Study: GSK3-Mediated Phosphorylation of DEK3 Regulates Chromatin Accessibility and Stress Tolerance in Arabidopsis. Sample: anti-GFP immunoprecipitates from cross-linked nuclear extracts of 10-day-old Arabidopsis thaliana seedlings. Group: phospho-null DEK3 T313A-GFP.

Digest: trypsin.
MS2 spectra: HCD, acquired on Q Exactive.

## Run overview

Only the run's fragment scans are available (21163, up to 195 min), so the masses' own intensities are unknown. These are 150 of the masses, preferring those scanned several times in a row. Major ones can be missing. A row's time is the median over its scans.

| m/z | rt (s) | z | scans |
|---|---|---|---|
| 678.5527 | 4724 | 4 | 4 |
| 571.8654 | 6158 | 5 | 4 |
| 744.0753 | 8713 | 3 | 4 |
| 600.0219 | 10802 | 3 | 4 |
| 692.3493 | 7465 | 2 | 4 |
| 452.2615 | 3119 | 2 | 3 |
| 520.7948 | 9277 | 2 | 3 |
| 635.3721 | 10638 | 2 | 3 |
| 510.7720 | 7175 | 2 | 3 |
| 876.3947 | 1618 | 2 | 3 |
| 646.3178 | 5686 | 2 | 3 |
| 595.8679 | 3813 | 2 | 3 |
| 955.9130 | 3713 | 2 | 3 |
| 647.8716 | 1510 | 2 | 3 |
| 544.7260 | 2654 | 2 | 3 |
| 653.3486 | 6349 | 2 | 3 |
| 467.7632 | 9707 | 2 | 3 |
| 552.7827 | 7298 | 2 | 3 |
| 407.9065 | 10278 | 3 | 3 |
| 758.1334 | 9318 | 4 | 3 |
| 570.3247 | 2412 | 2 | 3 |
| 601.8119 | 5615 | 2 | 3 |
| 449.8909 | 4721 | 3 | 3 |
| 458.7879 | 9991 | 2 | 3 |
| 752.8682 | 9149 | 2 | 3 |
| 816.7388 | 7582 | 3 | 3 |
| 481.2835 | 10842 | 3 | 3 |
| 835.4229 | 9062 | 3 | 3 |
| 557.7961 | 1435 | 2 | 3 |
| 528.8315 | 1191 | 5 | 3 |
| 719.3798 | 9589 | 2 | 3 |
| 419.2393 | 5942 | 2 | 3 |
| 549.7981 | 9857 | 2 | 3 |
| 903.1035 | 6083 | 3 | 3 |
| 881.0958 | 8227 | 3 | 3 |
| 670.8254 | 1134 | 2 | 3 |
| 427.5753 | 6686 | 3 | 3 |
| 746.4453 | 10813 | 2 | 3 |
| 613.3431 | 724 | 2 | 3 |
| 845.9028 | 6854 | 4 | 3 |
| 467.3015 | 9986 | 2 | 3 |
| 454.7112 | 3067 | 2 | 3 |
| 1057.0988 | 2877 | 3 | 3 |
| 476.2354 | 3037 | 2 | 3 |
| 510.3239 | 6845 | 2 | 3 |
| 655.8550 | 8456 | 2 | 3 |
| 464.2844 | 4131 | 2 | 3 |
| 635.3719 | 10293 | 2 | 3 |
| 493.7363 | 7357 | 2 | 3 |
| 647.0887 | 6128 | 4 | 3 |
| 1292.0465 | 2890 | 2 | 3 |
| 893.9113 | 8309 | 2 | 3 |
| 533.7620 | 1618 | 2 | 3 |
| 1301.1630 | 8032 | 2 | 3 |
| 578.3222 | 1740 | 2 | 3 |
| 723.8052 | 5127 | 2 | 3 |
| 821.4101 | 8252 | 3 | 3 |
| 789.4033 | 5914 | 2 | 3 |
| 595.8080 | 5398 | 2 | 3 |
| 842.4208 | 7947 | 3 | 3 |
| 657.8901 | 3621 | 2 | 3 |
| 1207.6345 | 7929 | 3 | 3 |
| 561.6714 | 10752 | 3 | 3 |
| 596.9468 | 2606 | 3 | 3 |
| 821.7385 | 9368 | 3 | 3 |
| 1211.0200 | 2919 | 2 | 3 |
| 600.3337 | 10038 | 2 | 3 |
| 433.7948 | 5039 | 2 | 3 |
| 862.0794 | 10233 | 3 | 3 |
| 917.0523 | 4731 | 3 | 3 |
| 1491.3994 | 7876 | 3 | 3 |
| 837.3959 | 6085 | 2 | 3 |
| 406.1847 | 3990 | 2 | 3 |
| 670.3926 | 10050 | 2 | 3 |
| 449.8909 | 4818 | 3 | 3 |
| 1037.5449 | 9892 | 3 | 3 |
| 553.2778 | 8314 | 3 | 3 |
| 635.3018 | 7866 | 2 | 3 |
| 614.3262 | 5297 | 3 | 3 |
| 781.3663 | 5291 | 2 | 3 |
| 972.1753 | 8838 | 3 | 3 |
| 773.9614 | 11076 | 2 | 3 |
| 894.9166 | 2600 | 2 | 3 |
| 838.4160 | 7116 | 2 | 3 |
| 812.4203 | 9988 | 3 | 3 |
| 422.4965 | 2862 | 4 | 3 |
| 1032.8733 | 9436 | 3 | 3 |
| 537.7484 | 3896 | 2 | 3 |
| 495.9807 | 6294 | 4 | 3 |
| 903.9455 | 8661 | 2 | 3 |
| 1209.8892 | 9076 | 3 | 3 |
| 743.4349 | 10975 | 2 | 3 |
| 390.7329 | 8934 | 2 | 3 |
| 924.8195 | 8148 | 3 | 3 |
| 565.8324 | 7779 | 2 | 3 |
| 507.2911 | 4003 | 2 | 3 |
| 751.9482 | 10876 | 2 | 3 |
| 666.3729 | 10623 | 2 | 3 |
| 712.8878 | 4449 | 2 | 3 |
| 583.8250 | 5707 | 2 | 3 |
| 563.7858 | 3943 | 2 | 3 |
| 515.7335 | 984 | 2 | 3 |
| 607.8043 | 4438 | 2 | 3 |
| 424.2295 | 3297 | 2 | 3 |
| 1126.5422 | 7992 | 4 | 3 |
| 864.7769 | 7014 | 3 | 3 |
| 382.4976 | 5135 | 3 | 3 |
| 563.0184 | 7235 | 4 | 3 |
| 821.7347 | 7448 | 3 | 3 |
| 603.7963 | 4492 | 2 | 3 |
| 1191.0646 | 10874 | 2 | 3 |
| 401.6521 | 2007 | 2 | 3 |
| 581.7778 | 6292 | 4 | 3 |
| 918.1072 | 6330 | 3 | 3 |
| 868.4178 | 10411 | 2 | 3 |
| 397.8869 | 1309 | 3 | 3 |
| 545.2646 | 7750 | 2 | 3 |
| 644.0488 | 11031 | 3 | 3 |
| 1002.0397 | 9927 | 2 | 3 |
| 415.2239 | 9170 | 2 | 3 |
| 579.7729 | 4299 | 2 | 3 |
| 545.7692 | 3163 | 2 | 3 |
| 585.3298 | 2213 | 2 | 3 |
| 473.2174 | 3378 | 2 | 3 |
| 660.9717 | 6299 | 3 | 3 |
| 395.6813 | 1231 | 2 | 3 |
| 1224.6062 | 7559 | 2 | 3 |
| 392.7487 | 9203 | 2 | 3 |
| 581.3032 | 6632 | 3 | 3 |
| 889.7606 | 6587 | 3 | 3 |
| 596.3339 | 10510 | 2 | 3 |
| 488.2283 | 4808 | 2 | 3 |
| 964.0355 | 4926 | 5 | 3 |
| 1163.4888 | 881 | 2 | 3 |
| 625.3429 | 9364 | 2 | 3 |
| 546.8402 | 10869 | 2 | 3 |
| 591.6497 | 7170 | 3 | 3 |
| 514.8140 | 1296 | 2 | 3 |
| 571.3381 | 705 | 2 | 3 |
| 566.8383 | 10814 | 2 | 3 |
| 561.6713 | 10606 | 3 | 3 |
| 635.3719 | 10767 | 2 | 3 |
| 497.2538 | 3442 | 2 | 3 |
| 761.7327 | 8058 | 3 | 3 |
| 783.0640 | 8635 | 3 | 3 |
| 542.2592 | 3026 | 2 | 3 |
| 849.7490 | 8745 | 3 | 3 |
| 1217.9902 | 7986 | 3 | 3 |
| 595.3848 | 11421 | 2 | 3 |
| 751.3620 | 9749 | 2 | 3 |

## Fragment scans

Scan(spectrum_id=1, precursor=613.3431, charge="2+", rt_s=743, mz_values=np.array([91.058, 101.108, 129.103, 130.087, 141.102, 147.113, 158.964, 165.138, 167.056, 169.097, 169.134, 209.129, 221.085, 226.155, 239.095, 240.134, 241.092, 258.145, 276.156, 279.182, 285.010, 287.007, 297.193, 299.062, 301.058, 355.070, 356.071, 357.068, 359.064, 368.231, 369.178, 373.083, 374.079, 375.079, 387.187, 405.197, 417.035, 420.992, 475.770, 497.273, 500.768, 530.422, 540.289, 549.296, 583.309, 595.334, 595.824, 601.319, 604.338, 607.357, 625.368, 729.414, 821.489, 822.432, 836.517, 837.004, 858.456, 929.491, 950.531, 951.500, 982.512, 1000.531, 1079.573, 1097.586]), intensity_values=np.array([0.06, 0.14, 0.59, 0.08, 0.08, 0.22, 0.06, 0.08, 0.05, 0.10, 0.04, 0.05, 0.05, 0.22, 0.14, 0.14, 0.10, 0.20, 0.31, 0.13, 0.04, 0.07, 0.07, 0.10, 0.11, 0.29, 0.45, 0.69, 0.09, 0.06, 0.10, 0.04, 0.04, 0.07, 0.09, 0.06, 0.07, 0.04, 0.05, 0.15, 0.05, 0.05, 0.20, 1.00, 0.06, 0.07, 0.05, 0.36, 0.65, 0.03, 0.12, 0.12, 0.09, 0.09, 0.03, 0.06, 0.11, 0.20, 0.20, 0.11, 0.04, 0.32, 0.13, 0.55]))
Best hit: KPAAEKPVEEK
Estimated probability: 99%
Not ruled out: none close
Protein: Histone H2B.6 (H2B, O23629)
Peak identities:
549.296 y10++
604.338 parent-H2O++
129.103 y1-H2O
1097.586 y10
601.319 y5
1000.531 y9
276.156 y2
147.113 y1
226.155 b2
258.145 y2-H2O
929.491 y8
540.289 b10++
950.531 b9
497.273 b5
240.134 b5-H2O++
101.108 a1
1079.573 b10
279.182 b3-H2O
729.414 y6
625.368 b6
858.456 y7
369.178 internal PAAE
169.097 internal PA
387.187 y3-H2O
821.489 b8
130.087 y1-NH3
141.102 internal PA-CO
297.193 b3
368.231 b4
583.309 y5-H2O
405.197 y3
209.129 b2-NH3
500.768 y9++
475.770 b9++
982.512 y9-H2O
607.357 b6-H2O

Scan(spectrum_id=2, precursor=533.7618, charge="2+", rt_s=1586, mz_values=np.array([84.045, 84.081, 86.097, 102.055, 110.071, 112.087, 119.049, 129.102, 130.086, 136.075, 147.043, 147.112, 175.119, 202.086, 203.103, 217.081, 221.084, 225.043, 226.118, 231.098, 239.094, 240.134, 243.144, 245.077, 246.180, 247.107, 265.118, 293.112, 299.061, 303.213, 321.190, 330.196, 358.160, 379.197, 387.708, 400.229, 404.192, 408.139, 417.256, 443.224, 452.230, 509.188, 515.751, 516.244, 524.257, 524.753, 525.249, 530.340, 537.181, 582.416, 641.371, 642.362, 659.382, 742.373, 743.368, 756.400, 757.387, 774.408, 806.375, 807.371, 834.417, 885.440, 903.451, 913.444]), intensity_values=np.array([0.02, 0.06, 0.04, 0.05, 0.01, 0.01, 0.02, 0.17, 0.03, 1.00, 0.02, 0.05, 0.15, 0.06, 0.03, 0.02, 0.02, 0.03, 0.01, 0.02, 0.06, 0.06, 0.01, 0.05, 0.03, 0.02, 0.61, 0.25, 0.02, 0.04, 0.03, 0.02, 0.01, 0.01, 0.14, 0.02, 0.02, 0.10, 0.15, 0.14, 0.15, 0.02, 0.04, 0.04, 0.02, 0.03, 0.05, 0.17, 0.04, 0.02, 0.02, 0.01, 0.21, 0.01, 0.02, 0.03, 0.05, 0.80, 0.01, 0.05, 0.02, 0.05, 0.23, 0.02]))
Best hit: YEDEINKR
Estimated probability: 99%
Not ruled out: none close
Peak identities:
136.075 imm Y
774.408 y6
265.118 a2
293.112 b2
903.451 y7
659.382 y5
530.340 y4
417.256 y3
452.230 y7++
175.119 y1
443.224 y7-H2O++
387.708 y6++
408.139 b3
84.081 imm K-NH3
102.055 imm E
525.249 parent-NH3++
757.387 y6-NH3
245.077 internal ED
885.440 y7-H2O
303.213 y2
537.181 b4
86.097 imm L/I
321.190 y5-H2O++
756.400 y6-H2O
524.753 parent-H2O++
400.229 y3-NH3
330.196 y5++
84.045 imm E-H2O
641.371 y5-H2O
509.188 a4
217.081 internal ED-CO
358.160 internal DEI
243.144 internal NK
379.197 y6-NH3++
112.087 imm R-NH3

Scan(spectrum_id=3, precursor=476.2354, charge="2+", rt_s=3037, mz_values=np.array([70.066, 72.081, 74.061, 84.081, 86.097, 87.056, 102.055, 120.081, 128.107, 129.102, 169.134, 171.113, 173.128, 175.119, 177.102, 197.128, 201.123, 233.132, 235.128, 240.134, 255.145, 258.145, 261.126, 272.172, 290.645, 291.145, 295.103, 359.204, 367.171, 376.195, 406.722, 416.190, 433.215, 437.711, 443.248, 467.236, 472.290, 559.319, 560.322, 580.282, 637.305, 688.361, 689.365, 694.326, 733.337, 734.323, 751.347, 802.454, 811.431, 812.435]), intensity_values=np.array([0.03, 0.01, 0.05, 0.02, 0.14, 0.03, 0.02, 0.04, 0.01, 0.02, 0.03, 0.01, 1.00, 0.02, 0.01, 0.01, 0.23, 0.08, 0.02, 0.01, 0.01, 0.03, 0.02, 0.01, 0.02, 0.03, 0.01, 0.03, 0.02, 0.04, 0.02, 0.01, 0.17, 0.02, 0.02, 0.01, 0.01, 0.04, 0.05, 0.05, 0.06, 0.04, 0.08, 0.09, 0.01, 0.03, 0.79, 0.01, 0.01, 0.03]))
Best hit: SLGGGFGGGSR
Estimated probability: 99%
Not ruled out: none close
Peak identities:
173.128 a2
751.347 y9
201.123 b2
433.215 y5
86.097 imm L/I
694.326 y8
637.305 y7
580.282 y6
120.081 imm F
376.195 y4
258.145 b3
734.323 y9-NH3
175.119 y1
367.171 y9-H2O++
290.645 y6++
171.113 internal LG
416.190 y5-NH3
240.134 b3-H2O
733.337 y9-H2O

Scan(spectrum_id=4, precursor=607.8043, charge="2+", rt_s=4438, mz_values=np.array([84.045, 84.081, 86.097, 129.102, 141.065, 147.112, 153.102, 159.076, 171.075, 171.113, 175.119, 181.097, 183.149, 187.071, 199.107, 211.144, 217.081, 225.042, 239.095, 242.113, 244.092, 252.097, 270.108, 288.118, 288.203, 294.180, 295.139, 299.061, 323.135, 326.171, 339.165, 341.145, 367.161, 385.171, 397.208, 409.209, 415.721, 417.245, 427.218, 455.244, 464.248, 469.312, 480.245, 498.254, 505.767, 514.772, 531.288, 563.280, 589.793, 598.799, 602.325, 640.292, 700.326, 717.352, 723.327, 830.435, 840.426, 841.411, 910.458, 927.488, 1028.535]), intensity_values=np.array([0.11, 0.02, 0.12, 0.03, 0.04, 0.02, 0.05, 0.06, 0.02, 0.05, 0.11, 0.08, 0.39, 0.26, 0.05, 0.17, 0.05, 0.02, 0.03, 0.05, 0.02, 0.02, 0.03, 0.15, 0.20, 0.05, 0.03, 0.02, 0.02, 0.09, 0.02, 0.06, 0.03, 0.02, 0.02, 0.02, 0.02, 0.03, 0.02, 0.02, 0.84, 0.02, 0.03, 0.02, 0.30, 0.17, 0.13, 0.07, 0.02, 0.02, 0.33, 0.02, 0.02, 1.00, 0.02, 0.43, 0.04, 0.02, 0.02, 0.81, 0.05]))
Best hit: ADTPIDANEIR
Estimated probability: 99%
Not ruled out: none close
Protein: DNA/RNA-binding protein Alba-like domain-containing protein (AN1_LOCUS6637, A0A654EPD5)
Peak identities:
717.352 y6
464.248 y8++
927.488 y8
830.435 y7
183.149 internal PI-CO
602.325 y5
505.767 y9-H2O++
187.071 b2
288.203 y2
514.772 y9++
211.144 internal PI
288.118 b3
531.288 y4
86.097 imm L/I
84.045 imm E-H2O
175.119 y1
326.171 internal PID
181.097 internal TP-H2O
563.280 y10-H2O++
159.076 a2
171.113 internal TP-CO
217.081 internal DT
199.107 internal TP
1028.535 y9
417.245 y3
270.108 b3-H2O
480.245 b5-H2O
367.161 b4-H2O
455.244 y8-H2O++
640.292 internal PIDANE
598.799 parent-H2O++
910.458 y8-NH3
700.326 y6-NH3
427.218 internal DTPI
415.721 y7++
385.171 b4
498.254 b5
397.208 internal PIDA
244.092 internal NE

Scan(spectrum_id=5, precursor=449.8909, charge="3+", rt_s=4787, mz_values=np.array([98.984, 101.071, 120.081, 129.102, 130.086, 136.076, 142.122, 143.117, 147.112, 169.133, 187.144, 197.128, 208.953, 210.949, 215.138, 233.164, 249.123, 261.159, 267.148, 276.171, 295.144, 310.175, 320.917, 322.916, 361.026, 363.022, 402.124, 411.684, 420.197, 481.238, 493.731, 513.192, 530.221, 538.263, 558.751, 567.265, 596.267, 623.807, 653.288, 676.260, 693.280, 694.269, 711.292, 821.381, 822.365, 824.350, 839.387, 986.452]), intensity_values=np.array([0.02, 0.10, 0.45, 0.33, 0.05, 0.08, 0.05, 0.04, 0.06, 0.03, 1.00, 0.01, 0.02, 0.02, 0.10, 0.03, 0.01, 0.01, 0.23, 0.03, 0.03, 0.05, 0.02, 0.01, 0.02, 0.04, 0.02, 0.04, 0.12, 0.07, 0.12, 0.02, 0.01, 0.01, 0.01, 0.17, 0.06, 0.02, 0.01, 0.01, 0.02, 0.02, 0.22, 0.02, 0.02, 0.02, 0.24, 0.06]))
Best hit: TIFFKDDGNYK
Estimated probability: 99%
Not ruled out: none close
Protein: Green fluorescent protein (GFP, P42212, Aequorea victoria)
Peak identities:
187.144 a2
120.081 imm F
129.102 y1-H2O
839.387 y7
267.148 internal FF-CO
711.292 y6
567.265 y9++
420.197 y7++
493.731 y8++
215.138 b2
136.076 imm Y
481.238 y4
147.112 y1
986.452 y8
596.267 y5
130.086 y1-NH3
310.175 y2
411.684 y7-NH3++
276.171 internal FK
295.144 internal FF
233.164 internal IF-CO
694.269 y6-NH3
693.280 y6-H2O
822.365 y7-NH3
402.124 internal DDGN
821.381 y7-H2O
623.807 y10++
538.263 internal FFKD
197.128 b2-H2O
261.159 internal IF
558.751 y9-NH3++

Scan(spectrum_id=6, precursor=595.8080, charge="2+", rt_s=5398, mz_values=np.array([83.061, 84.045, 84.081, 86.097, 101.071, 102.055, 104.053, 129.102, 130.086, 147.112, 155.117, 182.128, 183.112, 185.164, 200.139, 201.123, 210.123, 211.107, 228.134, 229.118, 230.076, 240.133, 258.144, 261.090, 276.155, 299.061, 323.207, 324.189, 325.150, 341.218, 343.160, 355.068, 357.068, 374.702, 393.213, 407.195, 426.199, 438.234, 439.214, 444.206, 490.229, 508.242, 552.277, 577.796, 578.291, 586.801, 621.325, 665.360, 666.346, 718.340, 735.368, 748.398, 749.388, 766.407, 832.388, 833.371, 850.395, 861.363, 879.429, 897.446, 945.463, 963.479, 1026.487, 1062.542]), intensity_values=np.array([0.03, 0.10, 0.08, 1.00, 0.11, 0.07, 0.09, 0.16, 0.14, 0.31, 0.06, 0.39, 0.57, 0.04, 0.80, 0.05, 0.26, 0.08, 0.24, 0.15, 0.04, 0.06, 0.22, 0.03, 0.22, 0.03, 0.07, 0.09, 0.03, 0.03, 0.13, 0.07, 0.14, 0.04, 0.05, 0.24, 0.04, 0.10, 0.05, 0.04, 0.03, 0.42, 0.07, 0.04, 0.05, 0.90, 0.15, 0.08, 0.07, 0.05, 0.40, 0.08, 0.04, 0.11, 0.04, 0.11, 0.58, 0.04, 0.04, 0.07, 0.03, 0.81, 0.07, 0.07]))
Best hit: QVLDNLTMEK
Estimated probability: 99%
Not ruled out: none close
Peak identities:
86.097 imm L/I
586.801 parent-H2O++
963.479 y8
200.139 a2
850.395 y7
508.242 y4
735.368 y6
147.112 y1
210.123 b2-H2O
228.134 b2
407.195 y3
258.144 y2-H2O
276.155 y2
129.102 y1-H2O
229.118 internal LD
621.325 y5
130.086 y1-NH3
343.160 internal LDN
101.071 a1
833.371 y7-NH3
766.407 b7-H2O
438.234 b4-H2O
84.045 imm E-H2O
324.189 b3-NH3
104.053 imm M
665.360 b6-H2O
84.081 imm K-NH3
211.107 b2-NH3
323.207 b3-H2O
897.446 b8-H2O
666.346 b6-NH3
1026.487 b9-H2O
102.055 imm E
552.277 b5-H2O
1062.542 y9
439.214 b4-NH3
201.123 internal LD-CO
718.340 y6-NH3
832.388 y7-H2O
444.206 internal DNLT
230.076 internal DN
490.229 y4-H2O
341.218 b3
261.090 internal ME
945.463 y8-H2O

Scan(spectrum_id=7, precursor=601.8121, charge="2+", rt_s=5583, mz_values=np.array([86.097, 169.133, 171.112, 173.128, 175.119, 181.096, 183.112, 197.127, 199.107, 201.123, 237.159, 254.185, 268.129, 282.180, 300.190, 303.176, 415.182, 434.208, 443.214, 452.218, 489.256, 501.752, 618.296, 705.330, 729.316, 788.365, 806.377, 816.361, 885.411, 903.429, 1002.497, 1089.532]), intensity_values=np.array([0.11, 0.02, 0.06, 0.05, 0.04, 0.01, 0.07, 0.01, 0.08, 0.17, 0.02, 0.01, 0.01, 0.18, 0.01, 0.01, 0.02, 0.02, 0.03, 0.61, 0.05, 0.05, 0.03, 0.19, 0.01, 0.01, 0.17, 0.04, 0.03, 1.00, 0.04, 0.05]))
Best hit: LSVPTSEWQR
Estimated probability: 99%
Not ruled out: none close
Peak identities:
903.429 y7
452.218 y7++
705.330 y5
282.180 b3-H2O
201.123 b2
806.377 y6
86.097 imm L/I
199.107 internal PT
183.112 b2-H2O
171.112 internal PT-CO
489.256 y3
501.752 y8++
1089.532 y9
173.128 a2
1002.497 y8
175.119 y1
443.214 y7-H2O++
885.411 y7-H2O
618.296 y4
415.182 internal PTSE
169.133 internal VP-CO
303.176 y2
300.190 b3
729.316 internal PTSEWQ
788.365 y6-H2O
181.096 internal PT-H2O
197.127 internal VP

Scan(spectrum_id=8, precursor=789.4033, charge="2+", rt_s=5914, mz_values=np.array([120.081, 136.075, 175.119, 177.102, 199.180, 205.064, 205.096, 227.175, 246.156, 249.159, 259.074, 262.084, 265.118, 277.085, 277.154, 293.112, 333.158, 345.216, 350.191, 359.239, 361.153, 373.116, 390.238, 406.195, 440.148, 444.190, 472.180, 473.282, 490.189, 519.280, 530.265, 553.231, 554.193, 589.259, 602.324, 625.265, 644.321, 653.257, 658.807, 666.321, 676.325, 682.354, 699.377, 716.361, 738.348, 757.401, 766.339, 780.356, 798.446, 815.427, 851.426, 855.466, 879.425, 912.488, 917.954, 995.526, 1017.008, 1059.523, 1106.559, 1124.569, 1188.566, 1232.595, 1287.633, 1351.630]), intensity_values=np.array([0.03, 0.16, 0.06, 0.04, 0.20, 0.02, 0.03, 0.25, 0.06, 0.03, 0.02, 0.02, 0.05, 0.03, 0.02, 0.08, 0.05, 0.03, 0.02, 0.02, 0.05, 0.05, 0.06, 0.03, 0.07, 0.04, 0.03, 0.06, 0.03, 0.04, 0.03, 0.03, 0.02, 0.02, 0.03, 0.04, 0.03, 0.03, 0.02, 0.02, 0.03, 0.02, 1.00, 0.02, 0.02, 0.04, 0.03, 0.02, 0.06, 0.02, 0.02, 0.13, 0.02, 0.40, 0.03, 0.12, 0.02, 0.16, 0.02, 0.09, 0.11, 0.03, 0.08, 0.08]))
Best hit: ILYEM(ox)GGVPENIAR
Estimated probability: 99%
Not ruled out: none close
Protein: Large ribosomal subunit protein uL16c (rpl16, P56793)
Peak identities:
699.377 y6
912.488 y9
227.175 b2
199.180 a2
1059.523 y10
136.075 imm Y
855.466 y8
995.526 y10-CH4SO
1188.566 y11
1124.569 y11-CH4SO
1351.630 y12
1287.633 y12-CH4SO
293.112 internal YE
440.148 internal YEM(ox)
246.156 y2
798.446 y7
473.282 y4
390.238 b3
175.119 y1
265.118 internal YE-CO
361.153 internal M(ox)GGV
519.280 b4
757.401 parent-CH4SO++
676.325 y12++
644.321 y12-CH4SO++
602.324 y5
277.085 internal EM(ox)
406.195 internal LYE
249.159 internal LY-CO
553.231 internal LYEM(ox)
530.265 y10++
851.426 a8
682.354 y6-NH3
716.361 b7-CH4SO
277.154 internal LY
879.425 b8
359.239 y3
262.084 internal M(ox)GG
780.356 b7
815.427 b8-CH4SO
666.321 b5
259.074 internal EM(ox)-H2O
205.064 internal M(ox)G

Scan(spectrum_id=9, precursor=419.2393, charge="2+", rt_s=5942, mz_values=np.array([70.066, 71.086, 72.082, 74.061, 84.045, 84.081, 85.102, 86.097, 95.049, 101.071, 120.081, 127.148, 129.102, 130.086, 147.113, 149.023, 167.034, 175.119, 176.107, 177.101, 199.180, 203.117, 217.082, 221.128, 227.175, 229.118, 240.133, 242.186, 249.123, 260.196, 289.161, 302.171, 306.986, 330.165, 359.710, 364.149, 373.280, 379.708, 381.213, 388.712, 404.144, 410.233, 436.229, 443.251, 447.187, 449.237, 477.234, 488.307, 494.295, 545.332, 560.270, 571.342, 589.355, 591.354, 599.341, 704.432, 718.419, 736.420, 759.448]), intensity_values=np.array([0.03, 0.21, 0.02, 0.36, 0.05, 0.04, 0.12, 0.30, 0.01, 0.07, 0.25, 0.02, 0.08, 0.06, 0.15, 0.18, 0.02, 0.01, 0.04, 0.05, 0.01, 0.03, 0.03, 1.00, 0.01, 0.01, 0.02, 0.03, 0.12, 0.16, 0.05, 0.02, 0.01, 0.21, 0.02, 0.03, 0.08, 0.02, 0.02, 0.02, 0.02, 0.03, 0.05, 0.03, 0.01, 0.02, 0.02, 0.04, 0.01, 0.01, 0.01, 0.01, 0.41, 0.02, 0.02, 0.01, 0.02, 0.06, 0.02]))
Best hit: TFTDILK
Estimated probability: 99%
Not ruled out: none close
Protein: DEK domain-containing chromatin-associated protein 3 (DEK3, Q9SUA1) (or a close relative)
Peak identities:
221.128 a2
589.355 y5
74.061 a1
86.097 imm L/I
120.081 imm F
330.165 internal TDI
260.196 y2
147.113 y1
249.123 b2
129.102 y1-H2O
373.280 y3
130.086 y1-NH3
736.420 y6
488.307 y4
84.081 imm K-NH3
217.082 internal TD
443.251 internal TDIL
364.149 internal FTD
242.186 y2-H2O
410.233 parent-H2O++
718.419 y6-H2O
477.234 internal FTDI
359.710 y6-H2O++
229.118 internal DI
199.180 internal IL-CO
560.270 b5-H2O
227.175 internal IL
447.187 b4-H2O
571.342 y5-H2O

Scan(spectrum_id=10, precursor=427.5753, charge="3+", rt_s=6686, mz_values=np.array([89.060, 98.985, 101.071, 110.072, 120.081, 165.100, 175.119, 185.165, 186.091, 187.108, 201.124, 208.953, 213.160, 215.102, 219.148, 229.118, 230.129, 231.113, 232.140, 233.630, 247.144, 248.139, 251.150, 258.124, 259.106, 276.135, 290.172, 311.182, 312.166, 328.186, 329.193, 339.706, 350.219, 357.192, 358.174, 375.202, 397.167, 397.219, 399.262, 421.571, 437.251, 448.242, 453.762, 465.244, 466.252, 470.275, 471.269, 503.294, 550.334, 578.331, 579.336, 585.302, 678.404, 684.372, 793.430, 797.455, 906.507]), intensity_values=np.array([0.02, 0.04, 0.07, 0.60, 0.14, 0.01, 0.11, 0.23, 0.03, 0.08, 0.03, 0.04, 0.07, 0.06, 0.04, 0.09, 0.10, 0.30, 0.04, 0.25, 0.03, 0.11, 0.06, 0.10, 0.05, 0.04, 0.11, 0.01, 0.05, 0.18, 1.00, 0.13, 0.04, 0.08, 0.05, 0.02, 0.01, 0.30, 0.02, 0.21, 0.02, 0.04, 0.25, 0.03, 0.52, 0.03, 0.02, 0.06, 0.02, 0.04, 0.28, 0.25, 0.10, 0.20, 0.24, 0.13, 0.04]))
Best hit: QFVIDVLHPGR
Estimated probability: 99%
Not ruled out: none close
Protein: Small ribosomal subunit protein eS24z (RPS24A, Q9SS17) (or a close relative)
Peak identities:
329.193 y3
110.072 imm H
466.252 y4
397.219 y7++
579.336 y5
233.630 y4++
453.762 y8++
585.302 b5-H2O
793.430 y7
185.165 internal VI-CO
421.571 parent-H2O+++
684.372 b6-H2O
328.186 internal VID
120.081 imm F
797.455 b7-H2O
339.706 y6++
175.119 y1
248.139 a2
290.172 y5++
678.404 y6
258.124 b2-H2O
229.118 internal ID
187.108 internal DV-CO
357.192 b3-H2O
101.071 a1
213.160 internal VI
503.294 y9++
215.102 internal DV
251.150 internal LH
312.166 y3-NH3
259.106 b2-NH3
358.174 b3-NH3
219.148 internal FV-CO
448.242 y4-H2O
906.507 y8
350.219 internal VLH
232.140 y2
276.135 b2
465.244 internal DVLH
470.275 b4-H2O
247.144 internal FV
201.124 internal ID-CO
375.202 b3
311.182 y3-H2O
165.100 y3++

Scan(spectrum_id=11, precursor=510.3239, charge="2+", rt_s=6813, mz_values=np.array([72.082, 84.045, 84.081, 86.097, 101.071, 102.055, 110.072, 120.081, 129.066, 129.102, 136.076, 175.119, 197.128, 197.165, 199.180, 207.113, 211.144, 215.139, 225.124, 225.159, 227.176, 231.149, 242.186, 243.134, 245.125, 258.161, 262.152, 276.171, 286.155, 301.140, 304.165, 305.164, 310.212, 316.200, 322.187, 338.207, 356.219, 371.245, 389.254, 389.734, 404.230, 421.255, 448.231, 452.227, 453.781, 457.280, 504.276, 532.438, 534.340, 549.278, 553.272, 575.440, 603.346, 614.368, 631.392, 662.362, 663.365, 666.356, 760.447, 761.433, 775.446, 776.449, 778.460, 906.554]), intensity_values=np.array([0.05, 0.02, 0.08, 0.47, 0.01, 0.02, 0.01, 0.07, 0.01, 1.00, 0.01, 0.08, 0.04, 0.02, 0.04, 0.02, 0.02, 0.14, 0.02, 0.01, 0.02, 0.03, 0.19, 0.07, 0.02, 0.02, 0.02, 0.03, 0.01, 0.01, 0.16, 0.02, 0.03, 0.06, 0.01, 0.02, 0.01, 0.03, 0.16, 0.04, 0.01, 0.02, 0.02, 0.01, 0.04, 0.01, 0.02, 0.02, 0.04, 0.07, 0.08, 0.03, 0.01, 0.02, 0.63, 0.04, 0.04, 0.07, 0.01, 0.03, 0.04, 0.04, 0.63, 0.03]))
Best hit: IKFPLVFR
Estimated probability: 99%
Not ruled out: none close
Protein: Large ribosomal subunit protein eL20y (RPL18AB, P51418) (or a close relative)
Peak identities:
631.392 y5
778.460 y6
86.097 imm L/I
242.186 b2
389.254 b3
84.081 imm K-NH3
175.119 y1
120.081 imm F
316.200 y5++
72.082 imm V
453.781 y7++
534.340 y4
389.734 y6++
371.245 b3-H2O
310.212 internal PLV
906.554 y7
761.433 y6-NH3
276.171 internal KF
614.368 y5-NH3
305.164 y2-NH3
421.255 y3
211.144 internal PL
225.159 b2-NH3
457.280 internal FPLV
404.230 y3-NH3
322.187 y2

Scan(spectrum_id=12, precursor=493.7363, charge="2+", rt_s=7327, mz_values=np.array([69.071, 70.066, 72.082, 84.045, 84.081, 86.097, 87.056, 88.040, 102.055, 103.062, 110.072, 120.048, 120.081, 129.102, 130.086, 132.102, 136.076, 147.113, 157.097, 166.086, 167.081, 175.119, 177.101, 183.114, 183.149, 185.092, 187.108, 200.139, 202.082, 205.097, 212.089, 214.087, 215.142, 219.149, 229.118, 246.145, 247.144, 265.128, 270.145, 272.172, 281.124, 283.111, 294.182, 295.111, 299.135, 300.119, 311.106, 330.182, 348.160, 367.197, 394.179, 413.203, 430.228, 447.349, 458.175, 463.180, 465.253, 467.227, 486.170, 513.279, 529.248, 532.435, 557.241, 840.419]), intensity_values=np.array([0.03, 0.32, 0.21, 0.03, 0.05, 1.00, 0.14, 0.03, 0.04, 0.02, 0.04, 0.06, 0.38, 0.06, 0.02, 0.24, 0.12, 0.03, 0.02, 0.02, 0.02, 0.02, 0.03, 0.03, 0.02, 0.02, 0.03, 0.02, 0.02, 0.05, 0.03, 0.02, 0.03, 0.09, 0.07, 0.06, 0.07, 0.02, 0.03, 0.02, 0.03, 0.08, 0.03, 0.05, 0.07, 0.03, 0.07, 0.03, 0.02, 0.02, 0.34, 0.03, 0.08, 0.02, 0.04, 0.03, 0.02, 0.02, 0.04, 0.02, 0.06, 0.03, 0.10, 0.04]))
Best hit: VFM(ox)YPSNI
Estimated probability: 95%
Not ruled out: none close
Protein: Large ribosomal subunit protein eL33w (RPL35AA, Q9LMK0) (or a close relative)
Peak identities:
86.097 imm L/I
120.081 imm F
394.179 b3
70.066 imm P
132.102 y1
72.082 imm V
87.056 imm N
136.076 imm Y
557.241 b4
219.149 a2
283.111 internal M(ox)Y-CO
430.228 y4
311.106 internal M(ox)Y
247.144 b2
299.135 internal PSN
229.118 y2-NH3
246.145 y2
529.248 a4
295.111 internal FM(ox)
458.175 internal FM(ox)Y
281.124 internal PSN-H2O
413.203 y4-NH3
330.182 b3-CH4SO
167.081 internal PS-H2O
185.092 internal PS
157.097 internal PS-CO
202.082 internal SN

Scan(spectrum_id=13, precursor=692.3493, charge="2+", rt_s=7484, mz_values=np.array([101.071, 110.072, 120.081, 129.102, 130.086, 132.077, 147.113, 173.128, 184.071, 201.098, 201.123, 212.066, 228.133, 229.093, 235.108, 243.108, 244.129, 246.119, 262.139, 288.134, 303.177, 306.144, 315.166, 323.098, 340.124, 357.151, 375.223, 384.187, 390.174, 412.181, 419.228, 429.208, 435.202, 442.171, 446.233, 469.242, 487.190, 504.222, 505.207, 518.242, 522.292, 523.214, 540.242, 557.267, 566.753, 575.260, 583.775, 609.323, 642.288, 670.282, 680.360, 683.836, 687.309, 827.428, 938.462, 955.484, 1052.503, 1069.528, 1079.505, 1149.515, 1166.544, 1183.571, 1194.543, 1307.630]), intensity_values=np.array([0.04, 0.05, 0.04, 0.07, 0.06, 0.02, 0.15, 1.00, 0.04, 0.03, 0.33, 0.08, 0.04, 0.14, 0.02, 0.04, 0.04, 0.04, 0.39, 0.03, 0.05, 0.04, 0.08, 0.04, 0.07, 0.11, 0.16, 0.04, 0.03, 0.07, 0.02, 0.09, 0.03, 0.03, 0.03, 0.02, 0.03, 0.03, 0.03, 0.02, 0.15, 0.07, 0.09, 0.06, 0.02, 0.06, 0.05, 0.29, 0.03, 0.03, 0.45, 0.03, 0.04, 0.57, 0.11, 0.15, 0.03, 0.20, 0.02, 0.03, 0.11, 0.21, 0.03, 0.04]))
Best hit: SLNNQFASFIDK
Estimated probability: 99%
Not ruled out: none close
Peak identities:
173.128 a2
827.428 y7
680.360 y6
262.139 y2
201.123 b2
609.323 y5
1183.571 y10
1069.528 y9
375.223 y3
522.292 y4
955.484 y8
147.113 y1
229.093 internal NN
938.462 y8-NH3
1166.544 y10-NH3
357.151 internal NNQ
540.242 b5-NH3
429.208 b4
315.166 b3
129.102 y1-H2O
412.181 b4-NH3
557.267 b5
130.086 y1-NH3
583.775 y10-NH3++
120.081 imm F
101.071 imm Q
243.108 internal NQ
228.133 internal LN
687.309 b6-NH3
244.129 y2-H2O
306.144 internal FAS
201.098 internal NN-CO
288.134 internal FAS-H2O
1052.503 y9-NH3
504.222 internal NNQF
683.836 parent-NH3++
390.174 internal NQF
469.242 y8-H2O++
235.108 internal SF
419.228 internal ASFI

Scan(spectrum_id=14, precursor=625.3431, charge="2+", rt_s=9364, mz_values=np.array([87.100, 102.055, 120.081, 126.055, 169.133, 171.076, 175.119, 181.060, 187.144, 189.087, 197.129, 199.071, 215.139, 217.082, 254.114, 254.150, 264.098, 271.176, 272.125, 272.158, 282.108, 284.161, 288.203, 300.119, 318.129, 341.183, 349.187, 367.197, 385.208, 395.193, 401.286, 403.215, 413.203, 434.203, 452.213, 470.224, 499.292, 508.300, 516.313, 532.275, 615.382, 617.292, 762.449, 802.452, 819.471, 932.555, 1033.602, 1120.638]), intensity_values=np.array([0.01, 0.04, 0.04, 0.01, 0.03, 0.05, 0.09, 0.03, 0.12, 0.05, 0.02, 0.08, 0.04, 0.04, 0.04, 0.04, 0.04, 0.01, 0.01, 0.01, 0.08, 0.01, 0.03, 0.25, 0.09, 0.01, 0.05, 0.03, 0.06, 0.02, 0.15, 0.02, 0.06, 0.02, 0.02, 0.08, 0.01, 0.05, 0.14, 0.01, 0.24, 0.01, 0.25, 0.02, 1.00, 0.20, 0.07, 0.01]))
Best hit: ESTLGFVDLLR
Estimated probability: 99%
Not ruled out: none close
Protein: Ribulose bisphosphate carboxylase large chain (rbcL, O03042)
Peak identities:
819.471 y7
300.119 b3-H2O
762.449 y6
615.382 y5
932.555 y8
401.286 y3
516.313 y4
187.144 internal TL-CO
175.119 y1
318.129 b3
199.071 b2-H2O
470.224 b5-H2O
1033.602 y9
413.203 b4-H2O
189.087 a2
508.300 y9-H2O++
120.081 imm F
102.055 a1
217.082 b2
254.150 internal TLG-H2O
215.139 internal TL
288.203 y2
197.129 internal TL-H2O
802.452 y7-NH3
272.158 internal TLG
499.292 y4-NH3
271.176 y2-NH3
617.292 b6-H2O
1120.638 y10

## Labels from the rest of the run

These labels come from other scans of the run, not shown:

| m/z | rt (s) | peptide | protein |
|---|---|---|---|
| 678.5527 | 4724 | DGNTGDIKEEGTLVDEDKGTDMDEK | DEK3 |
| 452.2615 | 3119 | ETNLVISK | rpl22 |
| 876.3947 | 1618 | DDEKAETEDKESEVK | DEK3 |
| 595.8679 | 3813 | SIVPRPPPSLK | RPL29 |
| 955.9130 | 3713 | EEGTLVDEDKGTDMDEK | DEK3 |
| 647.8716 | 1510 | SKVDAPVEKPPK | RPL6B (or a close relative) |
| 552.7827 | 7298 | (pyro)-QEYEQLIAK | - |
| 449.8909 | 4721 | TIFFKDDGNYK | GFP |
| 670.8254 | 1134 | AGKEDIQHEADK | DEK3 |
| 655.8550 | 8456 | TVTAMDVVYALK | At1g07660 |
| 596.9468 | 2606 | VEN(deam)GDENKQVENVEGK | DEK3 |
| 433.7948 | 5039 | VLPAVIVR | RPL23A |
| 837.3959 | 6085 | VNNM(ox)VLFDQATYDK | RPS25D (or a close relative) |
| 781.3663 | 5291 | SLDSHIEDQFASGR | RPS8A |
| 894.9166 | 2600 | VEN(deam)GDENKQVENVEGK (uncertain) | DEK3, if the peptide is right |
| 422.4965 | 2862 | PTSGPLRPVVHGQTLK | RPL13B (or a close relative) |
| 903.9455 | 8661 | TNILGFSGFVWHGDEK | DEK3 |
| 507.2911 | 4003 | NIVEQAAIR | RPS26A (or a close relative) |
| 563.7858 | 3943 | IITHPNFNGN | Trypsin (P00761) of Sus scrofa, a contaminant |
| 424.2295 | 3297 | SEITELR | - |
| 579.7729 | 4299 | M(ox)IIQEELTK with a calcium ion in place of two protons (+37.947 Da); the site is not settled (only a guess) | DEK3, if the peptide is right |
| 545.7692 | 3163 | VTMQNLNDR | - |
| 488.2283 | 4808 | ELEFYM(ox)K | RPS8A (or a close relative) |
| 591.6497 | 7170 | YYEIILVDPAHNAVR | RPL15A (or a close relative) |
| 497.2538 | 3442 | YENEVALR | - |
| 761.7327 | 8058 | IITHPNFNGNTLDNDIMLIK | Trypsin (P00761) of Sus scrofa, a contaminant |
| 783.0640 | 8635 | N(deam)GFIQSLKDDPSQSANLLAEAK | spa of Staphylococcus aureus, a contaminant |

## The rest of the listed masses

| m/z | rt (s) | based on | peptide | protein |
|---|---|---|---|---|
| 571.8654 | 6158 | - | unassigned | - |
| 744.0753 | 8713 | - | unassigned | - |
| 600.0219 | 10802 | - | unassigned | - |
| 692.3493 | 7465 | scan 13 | SLNNQFASFIDK | - |
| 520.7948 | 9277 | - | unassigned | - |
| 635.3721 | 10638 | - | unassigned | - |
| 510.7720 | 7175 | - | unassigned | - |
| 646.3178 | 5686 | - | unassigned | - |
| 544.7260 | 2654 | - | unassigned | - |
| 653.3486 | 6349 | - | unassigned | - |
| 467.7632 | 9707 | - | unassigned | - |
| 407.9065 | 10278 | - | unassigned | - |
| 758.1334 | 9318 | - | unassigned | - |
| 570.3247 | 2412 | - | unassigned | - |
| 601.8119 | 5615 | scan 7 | LSVPTSEWQR | - |
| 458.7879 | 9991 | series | likely a PEG-type polymer or detergent, in a series 44.026 Da apart in neutral mass | - |
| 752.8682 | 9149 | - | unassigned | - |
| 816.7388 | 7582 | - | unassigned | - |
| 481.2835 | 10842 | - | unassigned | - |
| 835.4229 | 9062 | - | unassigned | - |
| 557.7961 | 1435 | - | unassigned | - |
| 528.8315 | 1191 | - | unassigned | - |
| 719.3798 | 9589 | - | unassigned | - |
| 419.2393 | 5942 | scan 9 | TFTDILK | DEK3 (or a close relative) |
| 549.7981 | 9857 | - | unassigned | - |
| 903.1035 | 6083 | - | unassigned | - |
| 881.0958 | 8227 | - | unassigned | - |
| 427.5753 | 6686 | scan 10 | QFVIDVLHPGR | RPS24A (or a close relative) |
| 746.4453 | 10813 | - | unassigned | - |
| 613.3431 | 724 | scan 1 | KPAAEKPVEEK | H2B |
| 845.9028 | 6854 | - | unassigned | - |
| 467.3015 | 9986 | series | likely a PEG-type polymer or detergent, in a series 44.026 Da apart in neutral mass | - |
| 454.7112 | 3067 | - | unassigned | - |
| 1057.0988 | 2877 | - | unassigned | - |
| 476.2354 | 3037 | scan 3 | SLGGGFGGGSR | - |
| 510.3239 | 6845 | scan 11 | IKFPLVFR | RPL18AB (or a close relative) |
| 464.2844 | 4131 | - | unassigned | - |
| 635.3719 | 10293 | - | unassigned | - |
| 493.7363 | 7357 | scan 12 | VFM(ox)YPSNI | RPL35AA (or a close relative) |
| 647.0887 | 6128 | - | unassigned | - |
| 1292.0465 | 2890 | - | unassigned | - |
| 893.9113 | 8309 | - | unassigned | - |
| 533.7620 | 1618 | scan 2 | YEDEINKR | - |
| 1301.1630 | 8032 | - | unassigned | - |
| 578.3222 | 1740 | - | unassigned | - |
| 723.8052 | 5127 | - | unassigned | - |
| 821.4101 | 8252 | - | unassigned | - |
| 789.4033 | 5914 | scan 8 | ILYEM(ox)GGVPENIAR | rpl16 |
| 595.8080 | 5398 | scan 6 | QVLDNLTMEK | - |
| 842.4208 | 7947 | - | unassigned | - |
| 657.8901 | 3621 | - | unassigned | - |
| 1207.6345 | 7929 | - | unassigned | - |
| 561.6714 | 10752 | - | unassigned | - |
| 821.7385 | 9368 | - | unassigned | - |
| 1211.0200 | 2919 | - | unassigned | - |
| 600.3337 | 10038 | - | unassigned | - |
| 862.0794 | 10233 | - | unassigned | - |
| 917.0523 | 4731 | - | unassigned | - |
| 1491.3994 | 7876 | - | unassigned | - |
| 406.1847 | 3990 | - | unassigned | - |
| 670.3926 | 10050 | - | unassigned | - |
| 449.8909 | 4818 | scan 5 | TIFFKDDGNYK | GFP |
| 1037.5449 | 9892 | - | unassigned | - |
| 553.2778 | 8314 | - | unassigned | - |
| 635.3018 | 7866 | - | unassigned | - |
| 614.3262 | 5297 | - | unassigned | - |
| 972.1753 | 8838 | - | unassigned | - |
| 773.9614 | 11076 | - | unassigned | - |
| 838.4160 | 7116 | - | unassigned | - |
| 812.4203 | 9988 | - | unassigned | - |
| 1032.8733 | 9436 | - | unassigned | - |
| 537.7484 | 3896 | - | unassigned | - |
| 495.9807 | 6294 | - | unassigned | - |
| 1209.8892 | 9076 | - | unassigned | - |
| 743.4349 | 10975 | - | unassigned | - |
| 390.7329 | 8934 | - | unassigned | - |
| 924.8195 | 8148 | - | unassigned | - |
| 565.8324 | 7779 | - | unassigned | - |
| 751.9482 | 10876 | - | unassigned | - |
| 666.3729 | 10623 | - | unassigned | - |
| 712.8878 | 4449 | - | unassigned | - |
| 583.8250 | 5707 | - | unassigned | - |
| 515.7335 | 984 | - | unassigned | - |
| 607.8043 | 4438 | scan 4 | ADTPIDANEIR | DNA/RNA-binding protein Alba-like domain-containing protein (A0A654EPD5) |
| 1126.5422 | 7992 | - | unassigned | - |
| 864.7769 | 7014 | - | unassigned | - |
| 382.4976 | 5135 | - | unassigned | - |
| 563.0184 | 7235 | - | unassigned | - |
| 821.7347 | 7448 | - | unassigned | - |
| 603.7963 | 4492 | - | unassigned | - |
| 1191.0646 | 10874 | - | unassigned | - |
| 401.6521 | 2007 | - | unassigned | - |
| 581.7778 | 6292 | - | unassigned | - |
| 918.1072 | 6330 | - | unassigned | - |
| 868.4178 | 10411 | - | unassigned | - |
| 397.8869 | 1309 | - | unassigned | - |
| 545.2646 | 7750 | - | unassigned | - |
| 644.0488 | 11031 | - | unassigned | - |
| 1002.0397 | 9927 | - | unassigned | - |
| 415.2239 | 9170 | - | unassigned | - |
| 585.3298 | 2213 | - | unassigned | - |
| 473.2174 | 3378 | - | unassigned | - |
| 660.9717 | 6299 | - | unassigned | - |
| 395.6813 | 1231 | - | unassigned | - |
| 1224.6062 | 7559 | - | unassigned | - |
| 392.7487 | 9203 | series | likely a PEG-type polymer or detergent, in a series 44.026 Da apart in neutral mass | - |
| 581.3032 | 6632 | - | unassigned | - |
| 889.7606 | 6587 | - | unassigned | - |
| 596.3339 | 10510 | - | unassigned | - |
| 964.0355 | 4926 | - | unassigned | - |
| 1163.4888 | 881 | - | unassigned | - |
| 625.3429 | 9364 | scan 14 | ESTLGFVDLLR | rbcL |
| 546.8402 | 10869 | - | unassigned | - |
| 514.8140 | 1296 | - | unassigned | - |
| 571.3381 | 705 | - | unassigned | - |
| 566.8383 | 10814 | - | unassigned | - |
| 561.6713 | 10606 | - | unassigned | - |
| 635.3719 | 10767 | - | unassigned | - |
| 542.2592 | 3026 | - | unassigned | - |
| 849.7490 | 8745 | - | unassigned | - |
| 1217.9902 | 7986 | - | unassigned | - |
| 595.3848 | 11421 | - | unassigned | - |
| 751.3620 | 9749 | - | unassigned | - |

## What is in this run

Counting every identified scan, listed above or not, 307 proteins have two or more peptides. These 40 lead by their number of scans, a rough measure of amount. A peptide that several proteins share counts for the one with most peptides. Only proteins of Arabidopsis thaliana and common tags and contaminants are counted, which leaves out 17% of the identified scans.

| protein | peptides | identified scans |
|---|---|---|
| DEK domain-containing chromatin-associated protein 3 (DEK3, Q9SUA1) | 150 | 2069 |
| Trypsin (P00761, Sus scrofa), a common contaminant | 24 | 343 |
| Green fluorescent protein (GFP, P42212, Aequorea victoria) | 21 | 328 |
| Immunoglobulin G-binding protein A (spa, P38507, Staphylococcus aureus), a common contaminant | 65 | 320 |
| Sister chromatid cohesion protein PDS5 homolog A (PDS5A, B6EUB3) | 42 | 82 |
| Large ribosomal subunit protein uL3z (ARP1, P17094) | 24 | 78 |
| Large ribosomal subunit protein eL8z (RPL7AA, P49692) | 15 | 67 |
| Histone H4 (At1g07660, P59259) | 10 | 64 |
| Small ribosomal subunit protein eS8z (RPS8A, Q93VG5) | 12 | 48 |
| Small ribosomal subunit protein eS4x (RPS4D, Q8VYK6) | 17 | 47 |
| Large ribosomal subunit protein uL23z (RPL23AA, Q8LD46) (or a close relative) | 14 | 47 |
| Large ribosomal subunit protein uL4z (RPL4A, Q9SF40) | 19 | 43 |
| Large ribosomal subunit protein eL6y (RPL6B, Q9C9C6) (or a close relative) | 17 | 43 |
| Large ribosomal subunit protein eL15z (RPL15A, O23515) (or a close relative) | 11 | 39 |
| Large ribosomal subunit protein uL29z (RPL35A, Q9SF53) | 10 | 39 |
| Ribulose bisphosphate carboxylase large chain (rbcL, O03042) | 16 | 38 |
| Nucleolin 1 (NUCL1, Q9FVQ1) | 14 | 38 |
| Large ribosomal subunit protein eL13z (RPL13B, P41127) | 11 | 37 |
| Histone H2B.1 (At1g07790, Q9LQQ4) | 9 | 37 |
| Large ribosomal subunit protein uL24z (RPL26A, P51414) | 10 | 32 |
| Putative DNA-binding protein At1g48610 (At1g48610, Q94AD1) | 12 | 31 |
| Small ribosomal subunit protein eS1z (RPS3AA, Q9CAV0) | 12 | 30 |
| Large ribosomal subunit protein eL20y (RPL18AB, P51418) | 8 | 29 |
| Histone H1.2 (At2g30620, P26569) | 8 | 29 |
| Large ribosomal subunit protein uL6z/uL6y (RPL9B, P49209) | 9 | 27 |
| Large ribosomal subunit protein eL18x (RPL18C, Q940B0) | 10 | 26 |
| Elongation factor 1-alpha 1 (A1, P0DH99) | 11 | 24 |
| Small ribosomal subunit protein eS6y (RPS6B, P51430) | 11 | 23 |
| DEK domain-containing chromatin-associated protein 4 (DEK4, F4K4Y5) | 13 | 22 |
| Large ribosomal subunit protein uL18z (RPL5A, Q8LBI1) | 10 | 22 |
| Small ribosomal subunit protein uS11z (RPS14A, Q9SIH0) | 8 | 22 |
| Large ribosomal subunit protein uL3c (RPL3A, Q9SKX4) | 13 | 21 |
| Large ribosomal subunit protein uL16z (RPL10A, Q93VT9) | 9 | 21 |
| Small ribosomal subunit protein uS4z (RPS9B, Q9LXG1) | 9 | 21 |
| Small ribosomal subunit protein bS20c (RPS20, Q9ASV6) | 8 | 21 |
| Large ribosomal subunit protein eL32z (RPL32A, P49211) | 7 | 21 |
| Large ribosomal subunit protein uL2z (RPL8A, P46286) | 7 | 21 |
| Glycine-rich protein 3 (GRP3, Q9SL15) | 2 | 21 |
| DEK domain-containing chromatin-associated protein 2 (DEK2, Q84JB7) | 11 | 20 |
| Large ribosomal subunit protein eL19x (RPL19A, Q9SRX2) | 6 | 20 |